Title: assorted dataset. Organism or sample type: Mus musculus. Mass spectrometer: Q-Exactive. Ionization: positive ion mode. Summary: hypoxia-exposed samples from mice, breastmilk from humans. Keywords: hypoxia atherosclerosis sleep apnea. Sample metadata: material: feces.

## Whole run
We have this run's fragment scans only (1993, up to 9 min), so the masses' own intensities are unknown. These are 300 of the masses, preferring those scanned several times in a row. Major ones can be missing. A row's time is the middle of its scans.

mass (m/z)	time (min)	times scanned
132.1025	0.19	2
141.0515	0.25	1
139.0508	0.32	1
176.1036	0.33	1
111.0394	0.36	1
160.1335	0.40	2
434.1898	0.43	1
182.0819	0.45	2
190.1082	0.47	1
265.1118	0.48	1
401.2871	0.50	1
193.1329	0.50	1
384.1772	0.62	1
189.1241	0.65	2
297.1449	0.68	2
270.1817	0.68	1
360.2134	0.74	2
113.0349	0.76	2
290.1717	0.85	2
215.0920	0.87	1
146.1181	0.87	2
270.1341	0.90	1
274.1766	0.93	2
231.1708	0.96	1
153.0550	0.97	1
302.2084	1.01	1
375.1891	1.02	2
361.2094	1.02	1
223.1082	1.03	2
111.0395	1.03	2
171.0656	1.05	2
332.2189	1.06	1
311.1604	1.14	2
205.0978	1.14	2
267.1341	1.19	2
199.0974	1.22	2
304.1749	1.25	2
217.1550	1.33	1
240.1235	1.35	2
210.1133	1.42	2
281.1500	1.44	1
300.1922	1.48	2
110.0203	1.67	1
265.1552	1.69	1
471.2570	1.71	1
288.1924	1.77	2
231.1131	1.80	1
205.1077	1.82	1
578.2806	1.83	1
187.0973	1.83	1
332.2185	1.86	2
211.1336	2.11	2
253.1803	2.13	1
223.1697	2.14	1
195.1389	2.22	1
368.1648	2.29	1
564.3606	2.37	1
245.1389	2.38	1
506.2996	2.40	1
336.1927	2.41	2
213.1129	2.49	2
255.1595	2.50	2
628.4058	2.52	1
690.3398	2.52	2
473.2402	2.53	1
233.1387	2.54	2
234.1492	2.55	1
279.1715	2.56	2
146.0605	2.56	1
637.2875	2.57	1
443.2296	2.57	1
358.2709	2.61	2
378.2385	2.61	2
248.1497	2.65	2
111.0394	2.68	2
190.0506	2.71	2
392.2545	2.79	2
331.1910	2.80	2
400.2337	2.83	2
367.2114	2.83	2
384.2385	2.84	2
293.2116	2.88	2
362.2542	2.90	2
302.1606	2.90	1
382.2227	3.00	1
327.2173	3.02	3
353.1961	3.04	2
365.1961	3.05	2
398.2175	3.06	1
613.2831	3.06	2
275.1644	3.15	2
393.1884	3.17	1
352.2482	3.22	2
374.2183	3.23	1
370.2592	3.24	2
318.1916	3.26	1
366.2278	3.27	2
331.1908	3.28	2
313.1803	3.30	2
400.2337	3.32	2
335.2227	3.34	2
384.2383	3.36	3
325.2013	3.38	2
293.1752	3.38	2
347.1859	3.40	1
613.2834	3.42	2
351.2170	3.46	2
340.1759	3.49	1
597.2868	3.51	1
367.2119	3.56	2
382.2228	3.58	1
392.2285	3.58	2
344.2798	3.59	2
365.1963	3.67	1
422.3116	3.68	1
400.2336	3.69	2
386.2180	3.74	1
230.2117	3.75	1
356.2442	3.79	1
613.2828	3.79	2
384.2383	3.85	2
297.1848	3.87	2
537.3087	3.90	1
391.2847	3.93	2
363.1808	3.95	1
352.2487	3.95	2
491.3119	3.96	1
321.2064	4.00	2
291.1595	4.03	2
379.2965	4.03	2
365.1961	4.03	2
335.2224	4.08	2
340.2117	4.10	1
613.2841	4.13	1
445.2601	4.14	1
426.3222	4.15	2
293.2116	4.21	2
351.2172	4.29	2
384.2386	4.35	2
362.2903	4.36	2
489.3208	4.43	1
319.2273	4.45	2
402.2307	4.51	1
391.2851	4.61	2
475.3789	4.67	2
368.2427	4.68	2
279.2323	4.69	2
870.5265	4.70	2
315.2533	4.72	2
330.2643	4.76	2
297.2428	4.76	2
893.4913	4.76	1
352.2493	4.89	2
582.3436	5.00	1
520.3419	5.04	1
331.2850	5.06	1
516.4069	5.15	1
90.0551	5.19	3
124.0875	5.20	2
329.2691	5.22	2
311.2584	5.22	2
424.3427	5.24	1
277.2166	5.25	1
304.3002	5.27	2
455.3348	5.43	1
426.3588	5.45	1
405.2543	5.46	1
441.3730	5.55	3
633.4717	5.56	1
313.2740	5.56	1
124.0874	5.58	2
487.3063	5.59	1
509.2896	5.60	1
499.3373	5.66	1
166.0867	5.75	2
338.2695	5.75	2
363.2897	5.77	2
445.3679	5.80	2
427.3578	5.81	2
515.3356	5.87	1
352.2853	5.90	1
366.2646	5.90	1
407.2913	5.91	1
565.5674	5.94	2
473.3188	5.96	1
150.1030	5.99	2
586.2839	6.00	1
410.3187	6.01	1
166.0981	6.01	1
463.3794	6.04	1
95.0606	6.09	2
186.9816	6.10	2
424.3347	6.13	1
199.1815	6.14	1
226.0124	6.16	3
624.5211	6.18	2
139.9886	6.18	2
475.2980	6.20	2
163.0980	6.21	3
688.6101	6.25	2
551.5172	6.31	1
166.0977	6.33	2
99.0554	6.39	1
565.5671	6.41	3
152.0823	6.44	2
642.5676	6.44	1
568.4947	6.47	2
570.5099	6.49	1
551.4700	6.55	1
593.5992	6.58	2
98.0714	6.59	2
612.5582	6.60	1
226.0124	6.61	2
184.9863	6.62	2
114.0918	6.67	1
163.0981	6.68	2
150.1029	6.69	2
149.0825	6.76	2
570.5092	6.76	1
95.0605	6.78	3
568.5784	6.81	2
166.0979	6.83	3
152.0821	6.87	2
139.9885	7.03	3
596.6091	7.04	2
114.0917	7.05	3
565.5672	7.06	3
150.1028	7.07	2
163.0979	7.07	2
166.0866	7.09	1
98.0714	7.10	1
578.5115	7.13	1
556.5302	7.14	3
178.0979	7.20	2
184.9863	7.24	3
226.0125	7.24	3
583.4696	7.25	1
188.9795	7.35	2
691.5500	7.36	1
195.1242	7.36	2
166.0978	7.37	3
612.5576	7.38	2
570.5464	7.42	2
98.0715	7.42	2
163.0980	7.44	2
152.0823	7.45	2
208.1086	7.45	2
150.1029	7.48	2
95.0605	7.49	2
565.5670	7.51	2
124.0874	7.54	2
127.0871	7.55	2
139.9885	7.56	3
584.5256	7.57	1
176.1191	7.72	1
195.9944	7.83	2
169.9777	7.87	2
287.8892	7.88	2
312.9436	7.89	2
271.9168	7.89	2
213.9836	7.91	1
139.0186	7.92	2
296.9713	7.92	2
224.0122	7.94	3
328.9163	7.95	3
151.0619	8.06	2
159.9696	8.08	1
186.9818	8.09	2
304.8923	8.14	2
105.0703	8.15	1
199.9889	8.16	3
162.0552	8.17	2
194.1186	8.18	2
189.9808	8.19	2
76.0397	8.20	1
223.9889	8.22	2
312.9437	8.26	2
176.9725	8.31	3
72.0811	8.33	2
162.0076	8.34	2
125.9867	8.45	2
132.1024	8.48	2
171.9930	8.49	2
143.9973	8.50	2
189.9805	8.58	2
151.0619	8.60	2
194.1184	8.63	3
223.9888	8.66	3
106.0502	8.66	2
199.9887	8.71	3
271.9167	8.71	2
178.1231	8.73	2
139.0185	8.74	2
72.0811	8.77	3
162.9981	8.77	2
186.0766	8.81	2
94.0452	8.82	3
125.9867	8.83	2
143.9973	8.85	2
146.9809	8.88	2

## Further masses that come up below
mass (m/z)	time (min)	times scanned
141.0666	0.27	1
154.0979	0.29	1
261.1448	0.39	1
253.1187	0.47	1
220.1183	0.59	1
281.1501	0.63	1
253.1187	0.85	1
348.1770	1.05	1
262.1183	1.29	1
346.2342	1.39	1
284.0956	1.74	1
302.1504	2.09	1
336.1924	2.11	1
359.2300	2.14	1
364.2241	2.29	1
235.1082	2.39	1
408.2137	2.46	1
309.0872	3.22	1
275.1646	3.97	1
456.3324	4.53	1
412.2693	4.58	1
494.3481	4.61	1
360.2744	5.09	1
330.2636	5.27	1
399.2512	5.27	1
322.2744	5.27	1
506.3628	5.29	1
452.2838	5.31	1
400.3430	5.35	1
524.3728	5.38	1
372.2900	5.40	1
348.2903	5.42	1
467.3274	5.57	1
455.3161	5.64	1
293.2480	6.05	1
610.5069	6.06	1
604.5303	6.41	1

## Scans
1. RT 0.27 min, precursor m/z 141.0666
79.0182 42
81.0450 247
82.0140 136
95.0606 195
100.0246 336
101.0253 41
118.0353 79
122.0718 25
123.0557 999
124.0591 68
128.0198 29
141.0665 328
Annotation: Likely imidazole propionate, O=C(O)CCc1c[nH]cn1 (C6H8N2O2, [M+H]+). Estimated probability 0.75. Class: Azoles.
Peak formulas, by exact mass: 141.0665 C6H9N2O2+ precursor | 123.0557 C6H7N2O+ | 95.0606 C5H7N2+ | 81.0450 C4H5N2+ | 79.0182 C5H3O+
Possible structures for C6H8N2O2 [M+H]+ (probability): imidazole propionate, O=C(O)CCc1c[nH]cn1 (75%) | 2-(1,2-dihydropyrazin-2-yl)acetic acid, O=C(O)CC1C=NC=CN1 (9%) | none of these (16%)

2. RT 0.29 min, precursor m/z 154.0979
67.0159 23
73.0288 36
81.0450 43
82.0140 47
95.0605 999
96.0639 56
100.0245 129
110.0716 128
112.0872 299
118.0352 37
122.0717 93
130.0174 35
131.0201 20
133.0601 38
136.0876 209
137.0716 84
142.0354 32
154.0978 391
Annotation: Likely N-Acetylhistamine, CC(=O)NCCc1c[nH]cn1 (C7H11N3O, [M+H]+). Estimated probability 0.72.
Peak formulas, by exact mass: 154.0978 C7H12N3O+ precursor | 137.0716 C7H9N2O+ | 136.0876 C7H10N3+ | 122.0717 C6H8N3+ | 112.0872 C5H10N3+ | 110.0716 C5H8N3+ | 95.0605 C5H7N2+ | 81.0450 C4H5N2+
Possible structures for C7H11N3O [M+H]+ (probability): N-Acetylhistamine, CC(=O)NCCc1c[nH]cn1 (72%) | none of these (28%)

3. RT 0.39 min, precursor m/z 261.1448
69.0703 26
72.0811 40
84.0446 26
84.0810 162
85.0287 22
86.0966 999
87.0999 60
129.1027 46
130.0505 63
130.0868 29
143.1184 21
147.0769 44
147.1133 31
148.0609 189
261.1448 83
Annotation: Leu-Glu, C11H20N2O5, [M+H]+, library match (level 2). SMILES CC(C)CC(N)C(=O)NC(CCC(=O)O)C(=O)O Regioisomers cannot be ruled out by MS2. Class: Organic acids and derivatives / Carboxylic acids and derivatives.
Peak formulas, by exact mass: 261.1448 C11H21N2O5+ precursor | 148.0609 C5H10NO4+ | 147.1133 C6H15N2O2+ | 147.0769 C5H11N2O3+ | 143.1184 C7H15N2O+ | 130.0868 C6H12NO2+ | 130.0505 C5H8NO3+ | 129.1027 C6H13N2O+ | 86.0966 C5H12N+ | 85.0287 C4H5O2+ | 84.0810 C5H10N+ | 84.0446 C4H6NO+ | 72.0811 C4H10N+ | 69.0703 C5H9+

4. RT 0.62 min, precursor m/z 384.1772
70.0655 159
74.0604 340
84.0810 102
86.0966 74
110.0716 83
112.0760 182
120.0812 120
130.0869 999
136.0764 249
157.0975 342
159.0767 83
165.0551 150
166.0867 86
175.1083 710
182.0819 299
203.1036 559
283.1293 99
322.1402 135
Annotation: [M+H]+ of C17H25N3O7; probably Thr-Thr-Tyr, CC(O)C(N)C(=O)NC(C(=O)NC(Cc1ccc(O)cc1)C(=O)O)C(C)O or a near isomer. Estimated probability 0.72.
Peak formulas, by exact mass: 322.1402 C15H20N3O5+ | 283.1293 C13H19N2O5+ | 203.1036 C8H15N2O4+ | 182.0819 C9H12NO3+ | 175.1083 C7H15N2O3+ | 166.0867 C9H12NO2+ | 165.0551 C9H9O3+ | 159.0767 C6H11N2O3+ | 157.0975 C7H13N2O2+ | 136.0764 C8H10NO+ | 130.0869 C6H12NO2+ | 120.0812 C8H10N+ | 112.0760 C6H10NO+ | 110.0716 C5H8N3+ | 86.0966 C5H12N+ | 84.0810 C5H10N+ | 74.0604 C3H8NO+ | 70.0655 C4H8N+

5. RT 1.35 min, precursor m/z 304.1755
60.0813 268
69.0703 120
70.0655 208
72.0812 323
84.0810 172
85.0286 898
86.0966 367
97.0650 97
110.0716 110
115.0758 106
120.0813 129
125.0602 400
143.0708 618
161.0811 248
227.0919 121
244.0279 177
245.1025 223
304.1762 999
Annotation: Level 3: CAR 7:1;O2 | C14H25NO6 | [M+H]+.
Peak formulas, by exact mass: 304.1762 C14H26NO6+ precursor | 245.1025 C11H17O6+ | 227.0919 C11H15O5+ | 161.0811 C7H13O4+ | 143.0708 C7H11O3+ | 125.0602 C7H9O2+ | 120.0813 C8H10N+ | 115.0758 C6H11O2+ | 97.0650 C6H9O+ | 86.0966 C5H12N+ | 85.0286 C4H5O2+ | 84.0810 C5H10N+ | 72.0812 C4H10N+ | 70.0655 C4H8N+ | 69.0703 C5H9+ | 60.0813 C3H10N+

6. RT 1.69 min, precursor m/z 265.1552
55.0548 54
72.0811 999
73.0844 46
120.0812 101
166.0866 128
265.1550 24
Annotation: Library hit: Valylphenylalanine; C14H20N2O3; [M+H]+; CC(C)C(N)C(=O)NC(Cc1ccccc1)C(=O)O.
Peak formulas, by exact mass: 265.1550 C14H21N2O3+ precursor | 166.0866 C9H12NO2+ | 120.0812 C8H10N+ phenylalanine immonium | 72.0811 C4H10N+ valine immonium | 55.0548 C4H7+

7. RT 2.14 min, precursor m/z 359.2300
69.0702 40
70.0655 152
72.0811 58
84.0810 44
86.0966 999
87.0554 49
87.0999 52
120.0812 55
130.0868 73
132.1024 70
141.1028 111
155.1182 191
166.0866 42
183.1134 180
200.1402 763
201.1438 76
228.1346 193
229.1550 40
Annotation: [M+H]+ of C16H30N4O5; a weak lead is Asn-Leu-Ile, CCC(C)C(NC(=O)C(CC(C)C)NC(=O)C(N)CC(N)=O)C(=O)O or something close to it. Estimated probability 0.52. Class: Polypeptides.
Peak formulas, by exact mass: 229.1550 C11H21N2O3+ | 228.1346 C10H18N3O3+ | 200.1402 C9H18N3O2+ | 183.1134 C9H15N2O2+ | 166.0866 C9H12NO2+ | 155.1182 C8H15N2O+ | 141.1028 C7H13N2O+ | 132.1024 C6H14NO2+ | 130.0868 C6H12NO2+ | 120.0812 C8H10N+ | 87.0554 C3H7N2O+ | 86.0966 C5H12N+ | 84.0810 C5H10N+ | 72.0811 C4H10N+ | 70.0655 C4H8N+ | 69.0702 C5H9+

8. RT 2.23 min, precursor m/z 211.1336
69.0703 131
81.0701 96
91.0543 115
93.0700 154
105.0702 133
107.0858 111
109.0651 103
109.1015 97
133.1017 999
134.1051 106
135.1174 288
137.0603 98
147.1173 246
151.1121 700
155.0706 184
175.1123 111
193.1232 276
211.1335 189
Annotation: [M+H]+ of Jasmonic acid (C12H18O3); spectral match. CCC=CCC1C(=O)CCC1CC(=O)O A positional isomer or stereoisomer could give the same spectrum. Compound class: Lipids and lipid-like molecules / Fatty Acyls.
Peak formulas, by exact mass: 211.1335 C12H19O3+ precursor | 193.1232 C12H17O2+ | 175.1123 C12H15O+ | 155.0706 C8H11O3+ | 151.1121 C10H15O+ | 147.1173 C11H15+ | 137.0603 C8H9O2+ | 109.1015 C8H13+ | 109.0651 C7H9O+ | 107.0858 C8H11+ | 105.0702 C8H9+ | 93.0700 C7H9+ | 91.0543 C7H7+ | 81.0701 C6H9+ | 69.0703 C5H9+

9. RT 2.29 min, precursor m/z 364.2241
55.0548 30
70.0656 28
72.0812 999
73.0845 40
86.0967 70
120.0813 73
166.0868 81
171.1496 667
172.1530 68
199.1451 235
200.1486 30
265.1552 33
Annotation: [M+H]+ of C19H29N3O4; probably Val-Val-Phe, CC(C)C(N)C(=O)NC(C(=O)NC(Cc1ccccc1)C(=O)O)C(C)C or a near isomer. Estimated probability 0.76.
Peak formulas, by exact mass: 199.1451 C10H19N2O2+ | 171.1496 C9H19N2O+ | 166.0868 C9H12NO2+ | 120.0813 C8H10N+ | 86.0967 C5H12N+ | 72.0812 C4H10N+

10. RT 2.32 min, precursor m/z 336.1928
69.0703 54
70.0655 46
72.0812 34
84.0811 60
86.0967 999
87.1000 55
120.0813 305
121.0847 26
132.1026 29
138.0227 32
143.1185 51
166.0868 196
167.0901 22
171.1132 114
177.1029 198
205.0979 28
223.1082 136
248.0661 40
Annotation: [M+H]+ of C17H25N3O4; a weak lead is Ile-Gly-Phe, CCC(C)C(N)C(=O)NCC(=O)NC(Cc1ccccc1)C(=O)O or something close to it. Estimated probability 0.60. Class: Polypeptides.
Peak formulas, by exact mass: 223.1082 C11H15N2O3+ | 177.1029 C10H13N2O+ | 171.1132 C8H15N2O2+ | 166.0868 C9H12NO2+ | 143.1185 C7H15N2O+ | 120.0813 C8H10N+ | 86.0967 C5H12N+ | 84.0811 C5H10N+ | 70.0655 C4H8N+ | 69.0703 C5H9+

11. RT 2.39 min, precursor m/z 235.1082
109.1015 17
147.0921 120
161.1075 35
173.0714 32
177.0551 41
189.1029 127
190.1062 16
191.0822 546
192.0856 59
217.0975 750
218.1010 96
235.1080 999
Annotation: Tentatively 4-(2-hydroxyethyl)-6,7-dimethyl-1H-quinoxaline-2,3-dione, Cc1cc2[nH]c(=O)c(=O)n(CCO)c2cc1C (C12H14N2O3, [M+H]+). Estimated probability 0.56.
Peak formulas, by exact mass: 235.1080 C12H15N2O3+ precursor | 217.0975 C12H13N2O2+ | 191.0822 C10H11N2O2+ | 189.1029 C11H13N2O+ | 177.0551 C10H9O3+ | 173.0714 C10H9N2O+ | 161.1075 C10H13N2+ | 147.0921 C9H11N2+
Possible structures for C12H14N2O3 [M+H]+ (probability): 4-(2-hydroxyethyl)-6,7-dimethyl-1H-quinoxaline-2,3-dione, Cc1cc2[nH]c(=O)c(=O)n(CCO)c2cc1C (56%) | none of these (44%)

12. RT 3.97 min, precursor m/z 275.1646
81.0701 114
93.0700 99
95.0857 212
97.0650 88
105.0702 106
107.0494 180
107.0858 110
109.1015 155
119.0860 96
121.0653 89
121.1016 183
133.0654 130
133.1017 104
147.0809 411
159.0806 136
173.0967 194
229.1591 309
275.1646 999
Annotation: [M+H]+ of C17H22O3; a weak lead is Podocarpic acid, CC1(C(=O)O)CCCC2(C)c3cc(O)ccc3CCC12 or something close to it. Estimated probability 0.51.
Peak formulas, by exact mass: 275.1646 C17H23O3+ precursor | 229.1591 C16H21O+ | 173.0967 C12H13O+ | 159.0806 C11H11O+ | 147.0809 C10H11O+ | 133.0654 C9H9O+ | 121.0653 C8H9O+ | 119.0860 C9H11+ | 109.1015 C8H13+ | 107.0858 C8H11+ | 107.0494 C7H7O+ | 105.0702 C8H9+ | 97.0650 C6H9O+ | 95.0857 C7H11+ | 93.0700 C7H9+ | 81.0701 C6H9+
Possible structures for C17H22O3 [M+H]+ (probability): Podocarpic acid, CC1(C(=O)O)CCCC2(C)c3cc(O)ccc3CCC12 (17%) | 13-Hydroxy-8,11,13-podocarpatrien-18-oic acid, CC1(C(=O)O)CCCC2(C)c3ccc(O)cc3CCC12 (16%) | none of these (67%)

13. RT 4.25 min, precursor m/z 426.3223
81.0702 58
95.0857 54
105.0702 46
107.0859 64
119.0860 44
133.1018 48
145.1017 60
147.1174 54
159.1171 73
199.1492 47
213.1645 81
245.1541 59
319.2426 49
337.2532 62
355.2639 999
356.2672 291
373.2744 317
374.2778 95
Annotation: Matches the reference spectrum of cholic acid. Formula C24H40O5, ion [M+NH4]+, structure CC(CCC(=O)O)C1CCC2C3C(O)CC4CC(O)CCC4(C)C3CC(O)C12C. Class: Lipids and lipid-like molecules > Steroids and steroid derivatives.
Peak formulas, by exact mass: 373.2744 C24H37O3+ | 355.2639 C24H35O2+ | 337.2532 C24H33O+ | 213.1645 C16H21+ | 199.1492 C15H19+ | 159.1171 C12H15+ | 147.1174 C11H15+ | 145.1017 C11H13+ | 119.0860 C9H11+ | 107.0859 C8H11+ | 105.0702 C8H9+ | 95.0857 C7H11+ | 81.0702 C6H9+

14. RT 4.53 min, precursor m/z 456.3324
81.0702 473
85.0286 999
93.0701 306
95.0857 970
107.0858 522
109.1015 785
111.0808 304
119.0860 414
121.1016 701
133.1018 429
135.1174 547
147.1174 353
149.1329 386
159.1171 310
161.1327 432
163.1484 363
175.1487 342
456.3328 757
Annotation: Level 3: CAR 18:2;O2 | C25H45NO6 | [M+H]+. The places of the oxygens and of any double bond are not determined.
Peak formulas, by exact mass: 456.3328 C25H46NO6+ precursor | 175.1487 C13H19+ | 163.1484 C12H19+ | 161.1327 C12H17+ | 159.1171 C12H15+ | 149.1329 C11H17+ | 147.1174 C11H15+ | 135.1174 C10H15+ | 119.0860 C9H11+ | 111.0808 C7H11O+ | 109.1015 C8H13+ | 107.0858 C8H11+ | 95.0857 C7H11+ | 93.0701 C7H9+ | 85.0286 C4H5O2+ | 81.0702 C6H9+

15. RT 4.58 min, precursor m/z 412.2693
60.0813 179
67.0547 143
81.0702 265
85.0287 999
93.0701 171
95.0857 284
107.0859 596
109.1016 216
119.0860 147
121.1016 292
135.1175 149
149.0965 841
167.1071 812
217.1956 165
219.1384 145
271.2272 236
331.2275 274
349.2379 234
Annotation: Level 3: CAR 15:3;O2 | C22H37NO6 | [M+H]+. Only the carbons, unsaturation and extra oxygens of the chain are known.
Peak formulas, by exact mass: 349.2379 C21H33O4+ | 331.2275 C21H31O3+ | 271.2272 C16H31O3+ | 219.1384 C14H19O2+ | 217.1956 C16H25+ | 167.1071 C10H15O2+ | 149.0965 C10H13O+ | 135.1175 C10H15+ | 119.0860 C9H11+ | 109.1016 C8H13+ | 107.0859 C8H11+ | 95.0857 C7H11+ | 93.0701 C7H9+ | 85.0287 C4H5O2+ | 81.0702 C6H9+ | 67.0547 C5H7+ | 60.0813 C3H10N+

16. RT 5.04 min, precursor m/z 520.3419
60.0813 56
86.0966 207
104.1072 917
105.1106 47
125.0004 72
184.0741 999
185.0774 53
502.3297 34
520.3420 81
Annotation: lysophosphatidylcholine; LPC 18:2; C26H50NO7P; [M+H]+. Double-bond position and branching are not determined.
Peak formulas, by exact mass: 520.3420 C26H51NO7P+ precursor | 184.0741 C5H15NO4P+ | 125.0004 C2H6O4P+ | 104.1072 C5H14NO+ | 86.0966 C5H12N+ | 60.0813 C3H10N+

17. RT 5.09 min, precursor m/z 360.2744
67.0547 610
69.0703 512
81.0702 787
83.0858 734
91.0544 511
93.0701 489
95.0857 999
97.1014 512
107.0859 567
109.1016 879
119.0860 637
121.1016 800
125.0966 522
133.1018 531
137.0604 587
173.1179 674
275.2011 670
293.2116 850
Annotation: Tentatively the lipid FA 18:2;O3 methyl ester (C19H34O5, [M+NH4]+). Estimated probability 0.52.
Peak formulas, by exact mass: 293.2116 C18H29O3+ | 275.2011 C18H27O2+ | 173.1179 C9H17O3+ | 137.0604 C8H9O2+ | 125.0966 C8H13O+ | 119.0860 C9H11+ | 109.1016 C8H13+ | 107.0859 C8H11+ | 97.1014 C7H13+ | 95.0857 C7H11+ | 93.0701 C7H9+ | 91.0544 C7H7+ | 83.0858 C6H11+ | 81.0702 C6H9+ | 69.0703 C5H9+ | 67.0547 C5H7+

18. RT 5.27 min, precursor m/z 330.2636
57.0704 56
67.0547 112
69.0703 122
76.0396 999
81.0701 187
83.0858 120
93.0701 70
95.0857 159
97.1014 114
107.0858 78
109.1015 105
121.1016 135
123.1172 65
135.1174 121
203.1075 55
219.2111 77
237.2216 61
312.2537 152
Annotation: Putatively 3-hydroxyhexadecanoyl glycine (C18H35NO4, [M+H]+): CCCCCCCCCCCCCC(O)CC(=O)NCC(=O)O Chain, branch and double-bond positions are not determined.
Peak formulas, by exact mass: 312.2537 C18H34NO3+ | 237.2216 C16H29O+ | 219.2111 C16H27+ | 135.1174 C10H15+ | 123.1172 C9H15+ | 109.1015 C8H13+ | 107.0858 C8H11+ | 97.1014 C7H13+ | 95.0857 C7H11+ | 93.0701 C7H9+ | 83.0858 C6H11+ | 81.0701 C6H9+ | 76.0396 C2H6NO2+ | 69.0703 C5H9+ | 67.0547 C5H7+ | 57.0704 C4H9+

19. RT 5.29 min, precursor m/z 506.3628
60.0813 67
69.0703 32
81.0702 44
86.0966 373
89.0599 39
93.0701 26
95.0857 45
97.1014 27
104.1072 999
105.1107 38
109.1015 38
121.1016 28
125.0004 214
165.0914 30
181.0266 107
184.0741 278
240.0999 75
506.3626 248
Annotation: Probably LPC O-18:2, C26H52NO6P, as [M+H]+. Estimated probability 0.90.
Peak formulas, by exact mass: 506.3626 C26H53NO6P+ precursor | 240.0999 C8H19NO5P+ | 184.0741 C5H15NO4P+ | 181.0266 C5H10O5P+ | 125.0004 C2H6O4P+ | 104.1072 C5H14NO+ | 95.0857 C7H11+ | 86.0966 C5H12N+ | 81.0702 C6H9+ | 60.0813 C3H10N+

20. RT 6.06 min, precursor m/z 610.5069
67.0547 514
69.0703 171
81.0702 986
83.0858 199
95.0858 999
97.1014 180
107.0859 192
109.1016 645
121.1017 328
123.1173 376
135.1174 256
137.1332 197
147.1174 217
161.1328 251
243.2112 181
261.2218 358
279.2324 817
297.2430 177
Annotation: Tentatively the lipid FA 36:4;O4 (C36H64O6, [M+NH4]+). Estimated probability 0.50.
Peak formulas, by exact mass: 297.2430 C18H33O3+ | 279.2324 C18H31O2+ | 261.2218 C18H29O+ | 243.2112 C18H27+ | 161.1328 C12H17+ | 147.1174 C11H15+ | 137.1332 C10H17+ | 135.1174 C10H15+ | 123.1173 C9H15+ | 109.1016 C8H13+ | 107.0859 C8H11+ | 97.1014 C7H13+ | 95.0858 C7H11+ | 83.0858 C6H11+ | 81.0702 C6H9+ | 69.0703 C5H9+ | 67.0547 C5H7+

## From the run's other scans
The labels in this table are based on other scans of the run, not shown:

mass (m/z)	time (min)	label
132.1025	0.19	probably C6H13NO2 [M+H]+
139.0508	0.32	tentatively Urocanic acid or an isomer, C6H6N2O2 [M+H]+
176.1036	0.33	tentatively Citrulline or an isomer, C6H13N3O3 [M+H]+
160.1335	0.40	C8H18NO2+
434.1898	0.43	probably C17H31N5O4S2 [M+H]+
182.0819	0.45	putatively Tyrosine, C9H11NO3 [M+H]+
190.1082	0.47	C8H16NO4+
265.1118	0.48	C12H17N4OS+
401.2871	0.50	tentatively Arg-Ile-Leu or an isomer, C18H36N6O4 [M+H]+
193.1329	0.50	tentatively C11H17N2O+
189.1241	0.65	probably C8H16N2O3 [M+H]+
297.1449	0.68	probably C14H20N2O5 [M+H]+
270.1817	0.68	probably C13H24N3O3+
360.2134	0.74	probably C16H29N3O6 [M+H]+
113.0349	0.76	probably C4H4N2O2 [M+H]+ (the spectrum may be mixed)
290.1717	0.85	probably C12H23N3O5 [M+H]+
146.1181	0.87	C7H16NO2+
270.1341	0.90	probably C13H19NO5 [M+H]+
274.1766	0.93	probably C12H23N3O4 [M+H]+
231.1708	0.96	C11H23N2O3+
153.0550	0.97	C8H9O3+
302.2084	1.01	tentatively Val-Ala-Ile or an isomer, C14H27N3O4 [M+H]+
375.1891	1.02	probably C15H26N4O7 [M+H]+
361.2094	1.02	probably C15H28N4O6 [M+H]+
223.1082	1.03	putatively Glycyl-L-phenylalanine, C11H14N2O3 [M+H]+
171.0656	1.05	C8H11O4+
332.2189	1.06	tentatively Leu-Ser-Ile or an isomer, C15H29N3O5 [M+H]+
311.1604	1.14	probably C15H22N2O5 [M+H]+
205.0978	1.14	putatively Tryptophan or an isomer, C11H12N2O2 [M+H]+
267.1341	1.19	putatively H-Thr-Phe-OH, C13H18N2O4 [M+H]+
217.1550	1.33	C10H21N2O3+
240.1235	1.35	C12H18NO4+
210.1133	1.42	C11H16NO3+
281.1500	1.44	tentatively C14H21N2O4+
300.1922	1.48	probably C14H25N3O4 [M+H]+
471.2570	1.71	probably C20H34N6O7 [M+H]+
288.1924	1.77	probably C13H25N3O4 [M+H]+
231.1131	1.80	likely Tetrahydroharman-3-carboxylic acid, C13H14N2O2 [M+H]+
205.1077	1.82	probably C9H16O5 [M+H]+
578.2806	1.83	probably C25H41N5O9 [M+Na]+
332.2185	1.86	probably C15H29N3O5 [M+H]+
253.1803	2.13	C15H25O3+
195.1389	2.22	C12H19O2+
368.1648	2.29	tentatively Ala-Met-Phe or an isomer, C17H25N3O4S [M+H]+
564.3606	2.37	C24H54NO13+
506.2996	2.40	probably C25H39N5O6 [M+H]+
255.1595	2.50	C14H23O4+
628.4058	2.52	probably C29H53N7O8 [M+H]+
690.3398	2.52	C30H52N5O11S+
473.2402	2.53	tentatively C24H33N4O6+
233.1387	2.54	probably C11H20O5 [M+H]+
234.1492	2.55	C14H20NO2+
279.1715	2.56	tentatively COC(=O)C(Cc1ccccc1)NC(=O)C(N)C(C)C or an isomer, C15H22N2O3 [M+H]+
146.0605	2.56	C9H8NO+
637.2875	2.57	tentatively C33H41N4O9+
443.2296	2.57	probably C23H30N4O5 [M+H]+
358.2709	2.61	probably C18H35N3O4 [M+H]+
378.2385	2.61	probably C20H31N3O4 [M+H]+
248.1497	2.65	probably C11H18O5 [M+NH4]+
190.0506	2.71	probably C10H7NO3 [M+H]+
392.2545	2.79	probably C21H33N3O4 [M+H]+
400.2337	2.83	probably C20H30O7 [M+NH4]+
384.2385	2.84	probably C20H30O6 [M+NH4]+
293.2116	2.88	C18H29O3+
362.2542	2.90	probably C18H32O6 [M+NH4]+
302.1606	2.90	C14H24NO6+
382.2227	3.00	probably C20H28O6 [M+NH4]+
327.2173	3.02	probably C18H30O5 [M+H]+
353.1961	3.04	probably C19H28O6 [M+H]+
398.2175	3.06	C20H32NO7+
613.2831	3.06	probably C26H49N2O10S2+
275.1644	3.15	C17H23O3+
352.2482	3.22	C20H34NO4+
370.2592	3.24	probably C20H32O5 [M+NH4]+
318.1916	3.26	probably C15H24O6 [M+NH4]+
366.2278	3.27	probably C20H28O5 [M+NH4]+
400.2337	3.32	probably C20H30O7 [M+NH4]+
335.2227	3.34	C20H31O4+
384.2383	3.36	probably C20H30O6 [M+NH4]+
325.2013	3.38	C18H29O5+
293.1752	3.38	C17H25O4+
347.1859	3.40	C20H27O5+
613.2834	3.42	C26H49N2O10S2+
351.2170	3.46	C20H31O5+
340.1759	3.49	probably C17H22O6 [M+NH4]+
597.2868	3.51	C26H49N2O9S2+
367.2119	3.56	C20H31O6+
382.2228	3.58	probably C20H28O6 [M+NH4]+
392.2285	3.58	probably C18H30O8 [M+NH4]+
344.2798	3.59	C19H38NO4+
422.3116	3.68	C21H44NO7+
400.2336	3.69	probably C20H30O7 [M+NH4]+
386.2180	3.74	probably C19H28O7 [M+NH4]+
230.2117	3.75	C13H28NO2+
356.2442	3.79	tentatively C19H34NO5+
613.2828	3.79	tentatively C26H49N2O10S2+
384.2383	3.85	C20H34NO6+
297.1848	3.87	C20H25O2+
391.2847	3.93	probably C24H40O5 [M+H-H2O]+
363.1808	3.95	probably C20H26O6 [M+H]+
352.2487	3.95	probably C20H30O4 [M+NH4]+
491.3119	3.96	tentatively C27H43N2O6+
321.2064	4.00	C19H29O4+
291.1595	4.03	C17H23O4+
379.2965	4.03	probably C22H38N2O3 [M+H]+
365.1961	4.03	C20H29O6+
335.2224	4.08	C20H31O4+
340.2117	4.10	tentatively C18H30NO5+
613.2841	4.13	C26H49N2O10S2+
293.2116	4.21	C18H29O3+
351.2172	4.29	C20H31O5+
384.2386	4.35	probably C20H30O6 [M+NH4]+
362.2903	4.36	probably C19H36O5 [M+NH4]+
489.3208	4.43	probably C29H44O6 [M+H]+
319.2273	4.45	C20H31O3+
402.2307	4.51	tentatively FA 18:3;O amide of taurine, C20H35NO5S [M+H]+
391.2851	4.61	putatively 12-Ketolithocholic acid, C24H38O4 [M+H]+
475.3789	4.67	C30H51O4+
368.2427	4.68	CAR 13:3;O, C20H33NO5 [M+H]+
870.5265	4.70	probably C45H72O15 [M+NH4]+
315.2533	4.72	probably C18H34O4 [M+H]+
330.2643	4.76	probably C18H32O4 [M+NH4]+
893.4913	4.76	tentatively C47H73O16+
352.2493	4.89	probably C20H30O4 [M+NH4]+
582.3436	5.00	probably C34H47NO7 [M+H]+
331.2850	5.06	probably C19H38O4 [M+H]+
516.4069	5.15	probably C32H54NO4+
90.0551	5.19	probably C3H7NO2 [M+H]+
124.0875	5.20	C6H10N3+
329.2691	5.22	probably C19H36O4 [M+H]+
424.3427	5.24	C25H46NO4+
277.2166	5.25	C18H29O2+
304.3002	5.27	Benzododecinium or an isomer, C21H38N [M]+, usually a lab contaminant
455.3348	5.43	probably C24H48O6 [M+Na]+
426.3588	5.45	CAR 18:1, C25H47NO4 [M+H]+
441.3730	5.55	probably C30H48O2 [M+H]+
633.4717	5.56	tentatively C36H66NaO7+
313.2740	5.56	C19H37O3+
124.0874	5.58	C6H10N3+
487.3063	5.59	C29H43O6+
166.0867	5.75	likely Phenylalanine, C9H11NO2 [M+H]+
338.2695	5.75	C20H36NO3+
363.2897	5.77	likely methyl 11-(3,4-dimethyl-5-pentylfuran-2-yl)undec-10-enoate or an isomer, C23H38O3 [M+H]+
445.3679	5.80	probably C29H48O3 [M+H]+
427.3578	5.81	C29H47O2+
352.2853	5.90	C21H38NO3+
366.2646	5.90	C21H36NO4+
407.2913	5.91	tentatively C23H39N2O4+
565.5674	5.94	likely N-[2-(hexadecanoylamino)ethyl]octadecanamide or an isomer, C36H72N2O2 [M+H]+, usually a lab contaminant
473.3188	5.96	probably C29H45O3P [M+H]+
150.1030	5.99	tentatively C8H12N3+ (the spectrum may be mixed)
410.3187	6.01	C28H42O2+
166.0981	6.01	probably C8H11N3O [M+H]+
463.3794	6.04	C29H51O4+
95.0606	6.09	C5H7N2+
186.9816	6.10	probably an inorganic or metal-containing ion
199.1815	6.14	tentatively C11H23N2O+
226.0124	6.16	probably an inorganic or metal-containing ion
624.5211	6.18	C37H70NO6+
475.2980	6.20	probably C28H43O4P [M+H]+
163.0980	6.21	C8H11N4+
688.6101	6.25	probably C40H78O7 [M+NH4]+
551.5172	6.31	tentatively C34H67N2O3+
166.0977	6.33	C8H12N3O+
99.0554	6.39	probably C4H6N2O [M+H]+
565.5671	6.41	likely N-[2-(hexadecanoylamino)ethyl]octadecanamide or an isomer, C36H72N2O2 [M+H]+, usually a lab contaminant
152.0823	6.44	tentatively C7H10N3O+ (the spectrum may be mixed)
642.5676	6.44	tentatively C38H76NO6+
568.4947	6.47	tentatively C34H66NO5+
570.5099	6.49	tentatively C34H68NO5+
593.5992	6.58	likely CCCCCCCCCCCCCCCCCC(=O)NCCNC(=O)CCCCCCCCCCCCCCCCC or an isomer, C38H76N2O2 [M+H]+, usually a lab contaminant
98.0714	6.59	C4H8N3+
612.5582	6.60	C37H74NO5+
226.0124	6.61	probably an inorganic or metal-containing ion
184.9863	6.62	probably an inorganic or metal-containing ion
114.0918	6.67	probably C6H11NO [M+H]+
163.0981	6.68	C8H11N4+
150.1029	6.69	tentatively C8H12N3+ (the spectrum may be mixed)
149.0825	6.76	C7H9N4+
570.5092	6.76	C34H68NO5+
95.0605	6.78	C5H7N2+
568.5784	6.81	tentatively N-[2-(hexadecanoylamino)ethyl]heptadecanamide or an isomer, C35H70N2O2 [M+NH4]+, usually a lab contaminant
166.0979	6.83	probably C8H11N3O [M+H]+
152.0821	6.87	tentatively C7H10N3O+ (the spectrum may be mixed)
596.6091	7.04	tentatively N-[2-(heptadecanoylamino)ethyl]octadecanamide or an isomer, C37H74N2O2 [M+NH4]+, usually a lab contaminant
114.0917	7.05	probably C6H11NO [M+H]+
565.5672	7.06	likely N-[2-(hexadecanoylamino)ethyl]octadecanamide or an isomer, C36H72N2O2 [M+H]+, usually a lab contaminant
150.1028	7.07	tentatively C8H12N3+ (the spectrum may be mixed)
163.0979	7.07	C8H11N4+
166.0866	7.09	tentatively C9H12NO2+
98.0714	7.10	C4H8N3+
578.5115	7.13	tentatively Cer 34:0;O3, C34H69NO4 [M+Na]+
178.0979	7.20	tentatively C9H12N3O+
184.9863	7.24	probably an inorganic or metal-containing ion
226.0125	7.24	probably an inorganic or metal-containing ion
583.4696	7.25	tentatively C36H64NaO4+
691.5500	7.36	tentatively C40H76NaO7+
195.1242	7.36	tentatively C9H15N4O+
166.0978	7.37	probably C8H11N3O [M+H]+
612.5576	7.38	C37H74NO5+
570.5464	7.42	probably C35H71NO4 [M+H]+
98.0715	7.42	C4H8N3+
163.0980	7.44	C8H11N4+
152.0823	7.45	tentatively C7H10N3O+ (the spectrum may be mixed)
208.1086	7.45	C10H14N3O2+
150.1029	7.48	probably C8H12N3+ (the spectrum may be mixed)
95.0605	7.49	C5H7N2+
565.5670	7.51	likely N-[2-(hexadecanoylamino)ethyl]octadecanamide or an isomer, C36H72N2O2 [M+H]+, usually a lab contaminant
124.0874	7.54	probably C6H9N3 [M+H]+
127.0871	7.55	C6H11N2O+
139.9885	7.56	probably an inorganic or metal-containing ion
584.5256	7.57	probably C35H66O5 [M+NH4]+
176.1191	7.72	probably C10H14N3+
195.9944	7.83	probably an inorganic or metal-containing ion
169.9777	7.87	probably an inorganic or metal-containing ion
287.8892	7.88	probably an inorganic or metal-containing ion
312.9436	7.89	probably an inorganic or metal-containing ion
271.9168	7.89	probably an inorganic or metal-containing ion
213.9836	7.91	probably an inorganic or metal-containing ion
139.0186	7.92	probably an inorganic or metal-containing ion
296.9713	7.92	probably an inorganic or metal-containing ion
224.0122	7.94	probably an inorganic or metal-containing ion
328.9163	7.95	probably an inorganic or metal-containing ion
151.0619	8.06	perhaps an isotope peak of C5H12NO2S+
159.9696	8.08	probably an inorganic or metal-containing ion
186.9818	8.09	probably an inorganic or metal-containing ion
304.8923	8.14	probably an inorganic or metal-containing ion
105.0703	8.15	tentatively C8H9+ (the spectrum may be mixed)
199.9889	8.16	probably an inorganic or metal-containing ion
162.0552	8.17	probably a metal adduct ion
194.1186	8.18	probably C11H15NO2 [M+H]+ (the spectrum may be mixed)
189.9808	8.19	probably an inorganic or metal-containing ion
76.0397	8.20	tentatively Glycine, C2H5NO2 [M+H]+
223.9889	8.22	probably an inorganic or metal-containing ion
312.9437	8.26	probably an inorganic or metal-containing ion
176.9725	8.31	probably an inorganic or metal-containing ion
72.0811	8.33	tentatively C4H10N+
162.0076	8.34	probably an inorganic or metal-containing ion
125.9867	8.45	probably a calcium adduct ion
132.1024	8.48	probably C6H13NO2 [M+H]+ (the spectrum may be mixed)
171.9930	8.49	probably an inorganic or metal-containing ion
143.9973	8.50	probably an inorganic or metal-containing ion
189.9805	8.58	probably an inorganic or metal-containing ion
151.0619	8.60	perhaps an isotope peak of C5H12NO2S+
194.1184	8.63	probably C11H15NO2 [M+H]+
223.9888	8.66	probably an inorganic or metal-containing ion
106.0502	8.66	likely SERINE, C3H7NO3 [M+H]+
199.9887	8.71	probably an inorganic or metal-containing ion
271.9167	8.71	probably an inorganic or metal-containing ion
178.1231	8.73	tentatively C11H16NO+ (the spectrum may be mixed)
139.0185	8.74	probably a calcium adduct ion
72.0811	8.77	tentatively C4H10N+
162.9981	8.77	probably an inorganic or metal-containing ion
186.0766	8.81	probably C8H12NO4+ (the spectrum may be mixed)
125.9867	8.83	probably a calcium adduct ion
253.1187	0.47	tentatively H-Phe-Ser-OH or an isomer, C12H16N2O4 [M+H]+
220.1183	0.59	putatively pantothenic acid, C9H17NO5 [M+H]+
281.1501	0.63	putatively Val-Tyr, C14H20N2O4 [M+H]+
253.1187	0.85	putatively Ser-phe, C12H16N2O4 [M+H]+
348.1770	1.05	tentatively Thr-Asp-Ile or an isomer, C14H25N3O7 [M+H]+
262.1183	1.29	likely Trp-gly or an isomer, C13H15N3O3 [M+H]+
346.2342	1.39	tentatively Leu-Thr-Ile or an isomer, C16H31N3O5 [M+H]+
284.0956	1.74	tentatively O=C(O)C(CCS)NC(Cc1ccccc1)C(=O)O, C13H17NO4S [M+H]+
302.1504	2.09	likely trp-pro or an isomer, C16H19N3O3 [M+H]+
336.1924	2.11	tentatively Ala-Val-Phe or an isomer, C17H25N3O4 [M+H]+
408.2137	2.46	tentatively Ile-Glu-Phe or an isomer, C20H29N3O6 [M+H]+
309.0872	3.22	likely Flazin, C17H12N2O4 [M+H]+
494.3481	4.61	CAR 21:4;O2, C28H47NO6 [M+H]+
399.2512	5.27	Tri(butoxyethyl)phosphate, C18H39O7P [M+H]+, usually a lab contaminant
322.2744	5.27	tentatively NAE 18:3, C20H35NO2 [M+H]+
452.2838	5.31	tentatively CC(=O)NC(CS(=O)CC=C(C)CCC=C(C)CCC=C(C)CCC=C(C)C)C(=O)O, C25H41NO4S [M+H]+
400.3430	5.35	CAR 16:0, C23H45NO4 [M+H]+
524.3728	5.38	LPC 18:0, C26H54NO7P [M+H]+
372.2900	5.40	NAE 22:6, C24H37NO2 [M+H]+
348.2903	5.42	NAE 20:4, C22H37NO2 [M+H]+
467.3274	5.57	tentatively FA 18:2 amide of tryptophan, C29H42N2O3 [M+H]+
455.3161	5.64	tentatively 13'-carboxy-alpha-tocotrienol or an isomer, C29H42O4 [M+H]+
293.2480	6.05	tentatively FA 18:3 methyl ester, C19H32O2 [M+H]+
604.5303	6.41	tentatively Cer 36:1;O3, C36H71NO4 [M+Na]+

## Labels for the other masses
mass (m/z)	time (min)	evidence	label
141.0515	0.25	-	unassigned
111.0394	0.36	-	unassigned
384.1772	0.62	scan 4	likely Thr-Thr-Tyr or an isomer, C17H25N3O7 [M+H]+
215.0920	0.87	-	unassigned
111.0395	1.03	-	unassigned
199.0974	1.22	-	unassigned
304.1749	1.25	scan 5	CAR 7:1;O2, C14H25NO6 [M+H]+
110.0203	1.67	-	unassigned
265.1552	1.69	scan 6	putatively Valylphenylalanine, C14H20N2O3 [M+H]+
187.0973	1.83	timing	probably [M+H-H2O]+ of the molecule that gives 205.1077 (C9H16O5)
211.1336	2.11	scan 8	putatively Jasmonic acid, C12H18O3 [M+H]+
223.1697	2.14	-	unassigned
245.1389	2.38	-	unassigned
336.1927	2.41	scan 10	tentatively Ile-Gly-Phe or an isomer, C17H25N3O4 [M+H]+
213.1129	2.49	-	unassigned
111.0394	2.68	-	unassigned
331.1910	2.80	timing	probably [M+H-2H2O]+ of the molecule that gives 384.2385 (C20H30O6)
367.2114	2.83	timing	probably [M+H]+ of the molecule that gives 384.2385 (C20H30O6)
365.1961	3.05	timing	probably [M+H]+ of the molecule that gives 382.2227 (C20H28O6)
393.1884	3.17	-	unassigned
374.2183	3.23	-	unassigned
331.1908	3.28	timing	probably [M+H-H2O]+ of the molecule that gives 366.2278 (C20H28O5)
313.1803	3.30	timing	probably [M+H-2H2O]+ of the molecule that gives 366.2278 (C20H28O5)
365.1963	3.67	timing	probably [M+H-H2O]+ of the molecule that gives 400.2336 (C20H30O7)
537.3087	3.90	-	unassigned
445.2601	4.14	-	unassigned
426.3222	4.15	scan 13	putatively cholic acid, C24H40O5 [M+NH4]+
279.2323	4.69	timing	probably [M+H-2H2O]+ of the molecule that gives 315.2533 (C18H34O4)
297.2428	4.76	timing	probably [M+H-H2O]+ of the molecule that gives 315.2533 (C18H34O4)
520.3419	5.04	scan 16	LPC 18:2, C26H50NO7P [M+H]+
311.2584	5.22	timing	probably [M+H-H2O]+ of the molecule that gives 329.2691 (C19H36O4)
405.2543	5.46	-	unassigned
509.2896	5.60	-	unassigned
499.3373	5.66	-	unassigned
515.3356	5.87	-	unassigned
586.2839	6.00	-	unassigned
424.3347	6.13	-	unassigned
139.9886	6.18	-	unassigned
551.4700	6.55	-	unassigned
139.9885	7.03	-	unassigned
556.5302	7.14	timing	probably [M+H]+ of the molecule that gives 578.5115 (tentatively Cer 34:0;O3)
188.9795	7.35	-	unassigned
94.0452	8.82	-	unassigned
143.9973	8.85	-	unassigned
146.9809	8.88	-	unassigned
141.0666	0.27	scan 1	likely imidazole propionate, C6H8N2O2 [M+H]+
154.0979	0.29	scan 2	likely N-Acetylhistamine, C7H11N3O [M+H]+
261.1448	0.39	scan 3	putatively Leu-Glu or an isomer, C11H20N2O5 [M+H]+
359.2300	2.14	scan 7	tentatively Asn-Leu-Ile or an isomer, C16H30N4O5 [M+H]+
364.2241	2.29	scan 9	likely Val-Val-Phe or an isomer, C19H29N3O4 [M+H]+
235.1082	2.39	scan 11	tentatively 4-(2-hydroxyethyl)-6,7-dimethyl-1H-quinoxaline-2,3-dione, C12H14N2O3 [M+H]+
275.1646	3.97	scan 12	tentatively Podocarpic acid or an isomer, C17H22O3 [M+H]+
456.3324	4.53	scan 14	CAR 18:2;O2, C25H45NO6 [M+H]+
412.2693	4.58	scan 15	CAR 15:3;O2, C22H37NO6 [M+H]+
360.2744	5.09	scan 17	tentatively FA 18:2;O3 methyl ester, C19H34O5 [M+NH4]+
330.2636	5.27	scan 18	putatively 3-hydroxyhexadecanoyl glycine or an isomer, C18H35NO4 [M+H]+
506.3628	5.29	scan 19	likely LPC O-18:2, C26H52NO6P [M+H]+
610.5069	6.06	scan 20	tentatively FA 36:4;O4, C36H64O6 [M+NH4]+

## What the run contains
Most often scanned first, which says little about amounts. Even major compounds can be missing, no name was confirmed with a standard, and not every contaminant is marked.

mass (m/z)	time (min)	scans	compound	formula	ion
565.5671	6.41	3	likely N-[2-(hexadecanoylamino)ethyl]octadecanamide or an isomer, usually a lab contaminant	C36H72N2O2	[M+H]+
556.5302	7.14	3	tentatively Cer 34:0;O3	C34H69NO4	probably [M+H]+
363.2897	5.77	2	likely methyl 11-(3,4-dimethyl-5-pentylfuran-2-yl)undec-10-enoate or an isomer	C23H38O3	[M+H]+
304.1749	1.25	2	CAR 7:1;O2	C14H25NO6	[M+H]+
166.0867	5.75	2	likely Phenylalanine	C9H11NO2	[M+H]+
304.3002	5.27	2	Benzododecinium or an isomer, usually a lab contaminant	C21H38N	[M]+
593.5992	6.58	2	likely CCCCCCCCCCCCCCCCCC(=O)NCCNC(=O)CCCCCCCCCCCCCCCCC or an isomer, usually a lab contaminant	C38H76N2O2	[M+H]+
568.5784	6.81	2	tentatively N-[2-(hexadecanoylamino)ethyl]heptadecanamide or an isomer, usually a lab contaminant	C35H70N2O2	[M+NH4]+
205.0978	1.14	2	putatively Tryptophan or an isomer	C11H12N2O2	[M+H]+
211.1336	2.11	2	putatively Jasmonic acid	C12H18O3	[M+H]+
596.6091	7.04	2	tentatively N-[2-(heptadecanoylamino)ethyl]octadecanamide or an isomer, usually a lab contaminant	C37H74N2O2	[M+NH4]+
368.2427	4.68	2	CAR 13:3;O	C20H33NO5	[M+H]+
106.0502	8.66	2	likely SERINE	C3H7NO3	[M+H]+
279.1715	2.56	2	tentatively COC(=O)C(Cc1ccccc1)NC(=O)C(N)C(C)C or an isomer	C15H22N2O3	[M+H]+
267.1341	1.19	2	putatively H-Thr-Phe-OH	C13H18N2O4	[M+H]+
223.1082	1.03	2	putatively Glycyl-L-phenylalanine	C11H14N2O3	[M+H]+
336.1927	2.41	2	tentatively Ile-Gly-Phe or an isomer	C17H25N3O4	[M+H]+
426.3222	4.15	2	putatively cholic acid	C24H40O5	[M+NH4]+
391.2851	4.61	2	putatively 12-Ketolithocholic acid	C24H38O4	[M+H]+
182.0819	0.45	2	putatively Tyrosine	C9H11NO3	[M+H]+
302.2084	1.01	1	tentatively Val-Ala-Ile or an isomer	C14H27N3O4	[M+H]+
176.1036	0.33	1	tentatively Citrulline or an isomer	C6H13N3O3	[M+H]+
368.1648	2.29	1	tentatively Ala-Met-Phe or an isomer	C17H25N3O4S	[M+H]+
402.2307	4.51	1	tentatively FA 18:3;O amide of taurine	C20H35NO5S	[M+H]+
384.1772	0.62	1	likely Thr-Thr-Tyr or an isomer	C17H25N3O7	[M+H]+
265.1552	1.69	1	putatively Valylphenylalanine	C14H20N2O3	[M+H]+
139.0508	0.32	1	tentatively Urocanic acid or an isomer	C6H6N2O2	[M+H]+
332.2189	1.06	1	tentatively Leu-Ser-Ile or an isomer	C15H29N3O5	[M+H]+
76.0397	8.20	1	tentatively Glycine	C2H5NO2	[M+H]+
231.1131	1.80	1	likely Tetrahydroharman-3-carboxylic acid	C13H14N2O2	[M+H]+
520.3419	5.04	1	LPC 18:2	C26H50NO7P	[M+H]+
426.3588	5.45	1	CAR 18:1	C25H47NO4	[M+H]+
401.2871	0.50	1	tentatively Arg-Ile-Leu or an isomer	C18H36N6O4	[M+H]+
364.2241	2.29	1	likely Val-Val-Phe or an isomer	C19H29N3O4	[M+H]+
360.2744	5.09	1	tentatively FA 18:2;O3 methyl ester	C19H34O5	[M+NH4]+
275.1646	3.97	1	tentatively Podocarpic acid or an isomer	C17H22O3	[M+H]+
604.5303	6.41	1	tentatively Cer 36:1;O3	C36H71NO4	[M+Na]+
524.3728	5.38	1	LPC 18:0	C26H54NO7P	[M+H]+
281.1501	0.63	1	putatively Val-Tyr	C14H20N2O4	[M+H]+
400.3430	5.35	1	CAR 16:0	C23H45NO4	[M+H]+
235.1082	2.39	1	tentatively 4-(2-hydroxyethyl)-6,7-dimethyl-1H-quinoxaline-2,3-dione	C12H14N2O3	[M+H]+
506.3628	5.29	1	likely LPC O-18:2	C26H52NO6P	[M+H]+
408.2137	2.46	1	tentatively Ile-Glu-Phe or an isomer	C20H29N3O6	[M+H]+
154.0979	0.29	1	likely N-Acetylhistamine	C7H11N3O	[M+H]+
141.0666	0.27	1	likely imidazole propionate	C6H8N2O2	[M+H]+
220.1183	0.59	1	putatively pantothenic acid	C9H17NO5	[M+H]+
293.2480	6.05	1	tentatively FA 18:3 methyl ester	C19H32O2	[M+H]+
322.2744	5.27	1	tentatively NAE 18:3	C20H35NO2	[M+H]+
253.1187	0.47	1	tentatively H-Phe-Ser-OH or an isomer	C12H16N2O4	[M+H]+
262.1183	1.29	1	likely Trp-gly or an isomer	C13H15N3O3	[M+H]+
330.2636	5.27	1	putatively 3-hydroxyhexadecanoyl glycine or an isomer	C18H35NO4	[M+H]+
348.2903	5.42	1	NAE 20:4	C22H37NO2	[M+H]+
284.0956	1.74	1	tentatively O=C(O)C(CCS)NC(Cc1ccccc1)C(=O)O	C13H17NO4S	[M+H]+
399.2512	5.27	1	Tri(butoxyethyl)phosphate, usually a lab contaminant	C18H39O7P	[M+H]+
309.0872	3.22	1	likely Flazin	C17H12N2O4	[M+H]+
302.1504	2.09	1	likely trp-pro or an isomer	C16H19N3O3	[M+H]+
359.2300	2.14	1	tentatively Asn-Leu-Ile or an isomer	C16H30N4O5	[M+H]+
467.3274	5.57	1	tentatively FA 18:2 amide of tryptophan	C29H42N2O3	[M+H]+
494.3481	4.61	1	CAR 21:4;O2	C28H47NO6	[M+H]+
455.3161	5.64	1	tentatively 13'-carboxy-alpha-tocotrienol or an isomer	C29H42O4	[M+H]+
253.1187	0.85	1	putatively Ser-phe	C12H16N2O4	[M+H]+
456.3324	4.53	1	CAR 18:2;O2	C25H45NO6	[M+H]+
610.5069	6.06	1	tentatively FA 36:4;O4	C36H64O6	[M+NH4]+
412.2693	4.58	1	CAR 15:3;O2	C22H37NO6	[M+H]+
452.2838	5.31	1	tentatively CC(=O)NC(CS(=O)CC=C(C)CCC=C(C)CCC=C(C)CCC=C(C)C)C(=O)O	C25H41NO4S	[M+H]+
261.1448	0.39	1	putatively Leu-Glu or an isomer	C11H20N2O5	[M+H]+
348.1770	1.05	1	tentatively Thr-Asp-Ile or an isomer	C14H25N3O7	[M+H]+
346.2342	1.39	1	tentatively Leu-Thr-Ile or an isomer	C16H31N3O5	[M+H]+
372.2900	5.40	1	NAE 22:6	C24H37NO2	[M+H]+
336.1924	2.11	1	tentatively Ala-Val-Phe or an isomer	C17H25N3O4	[M+H]+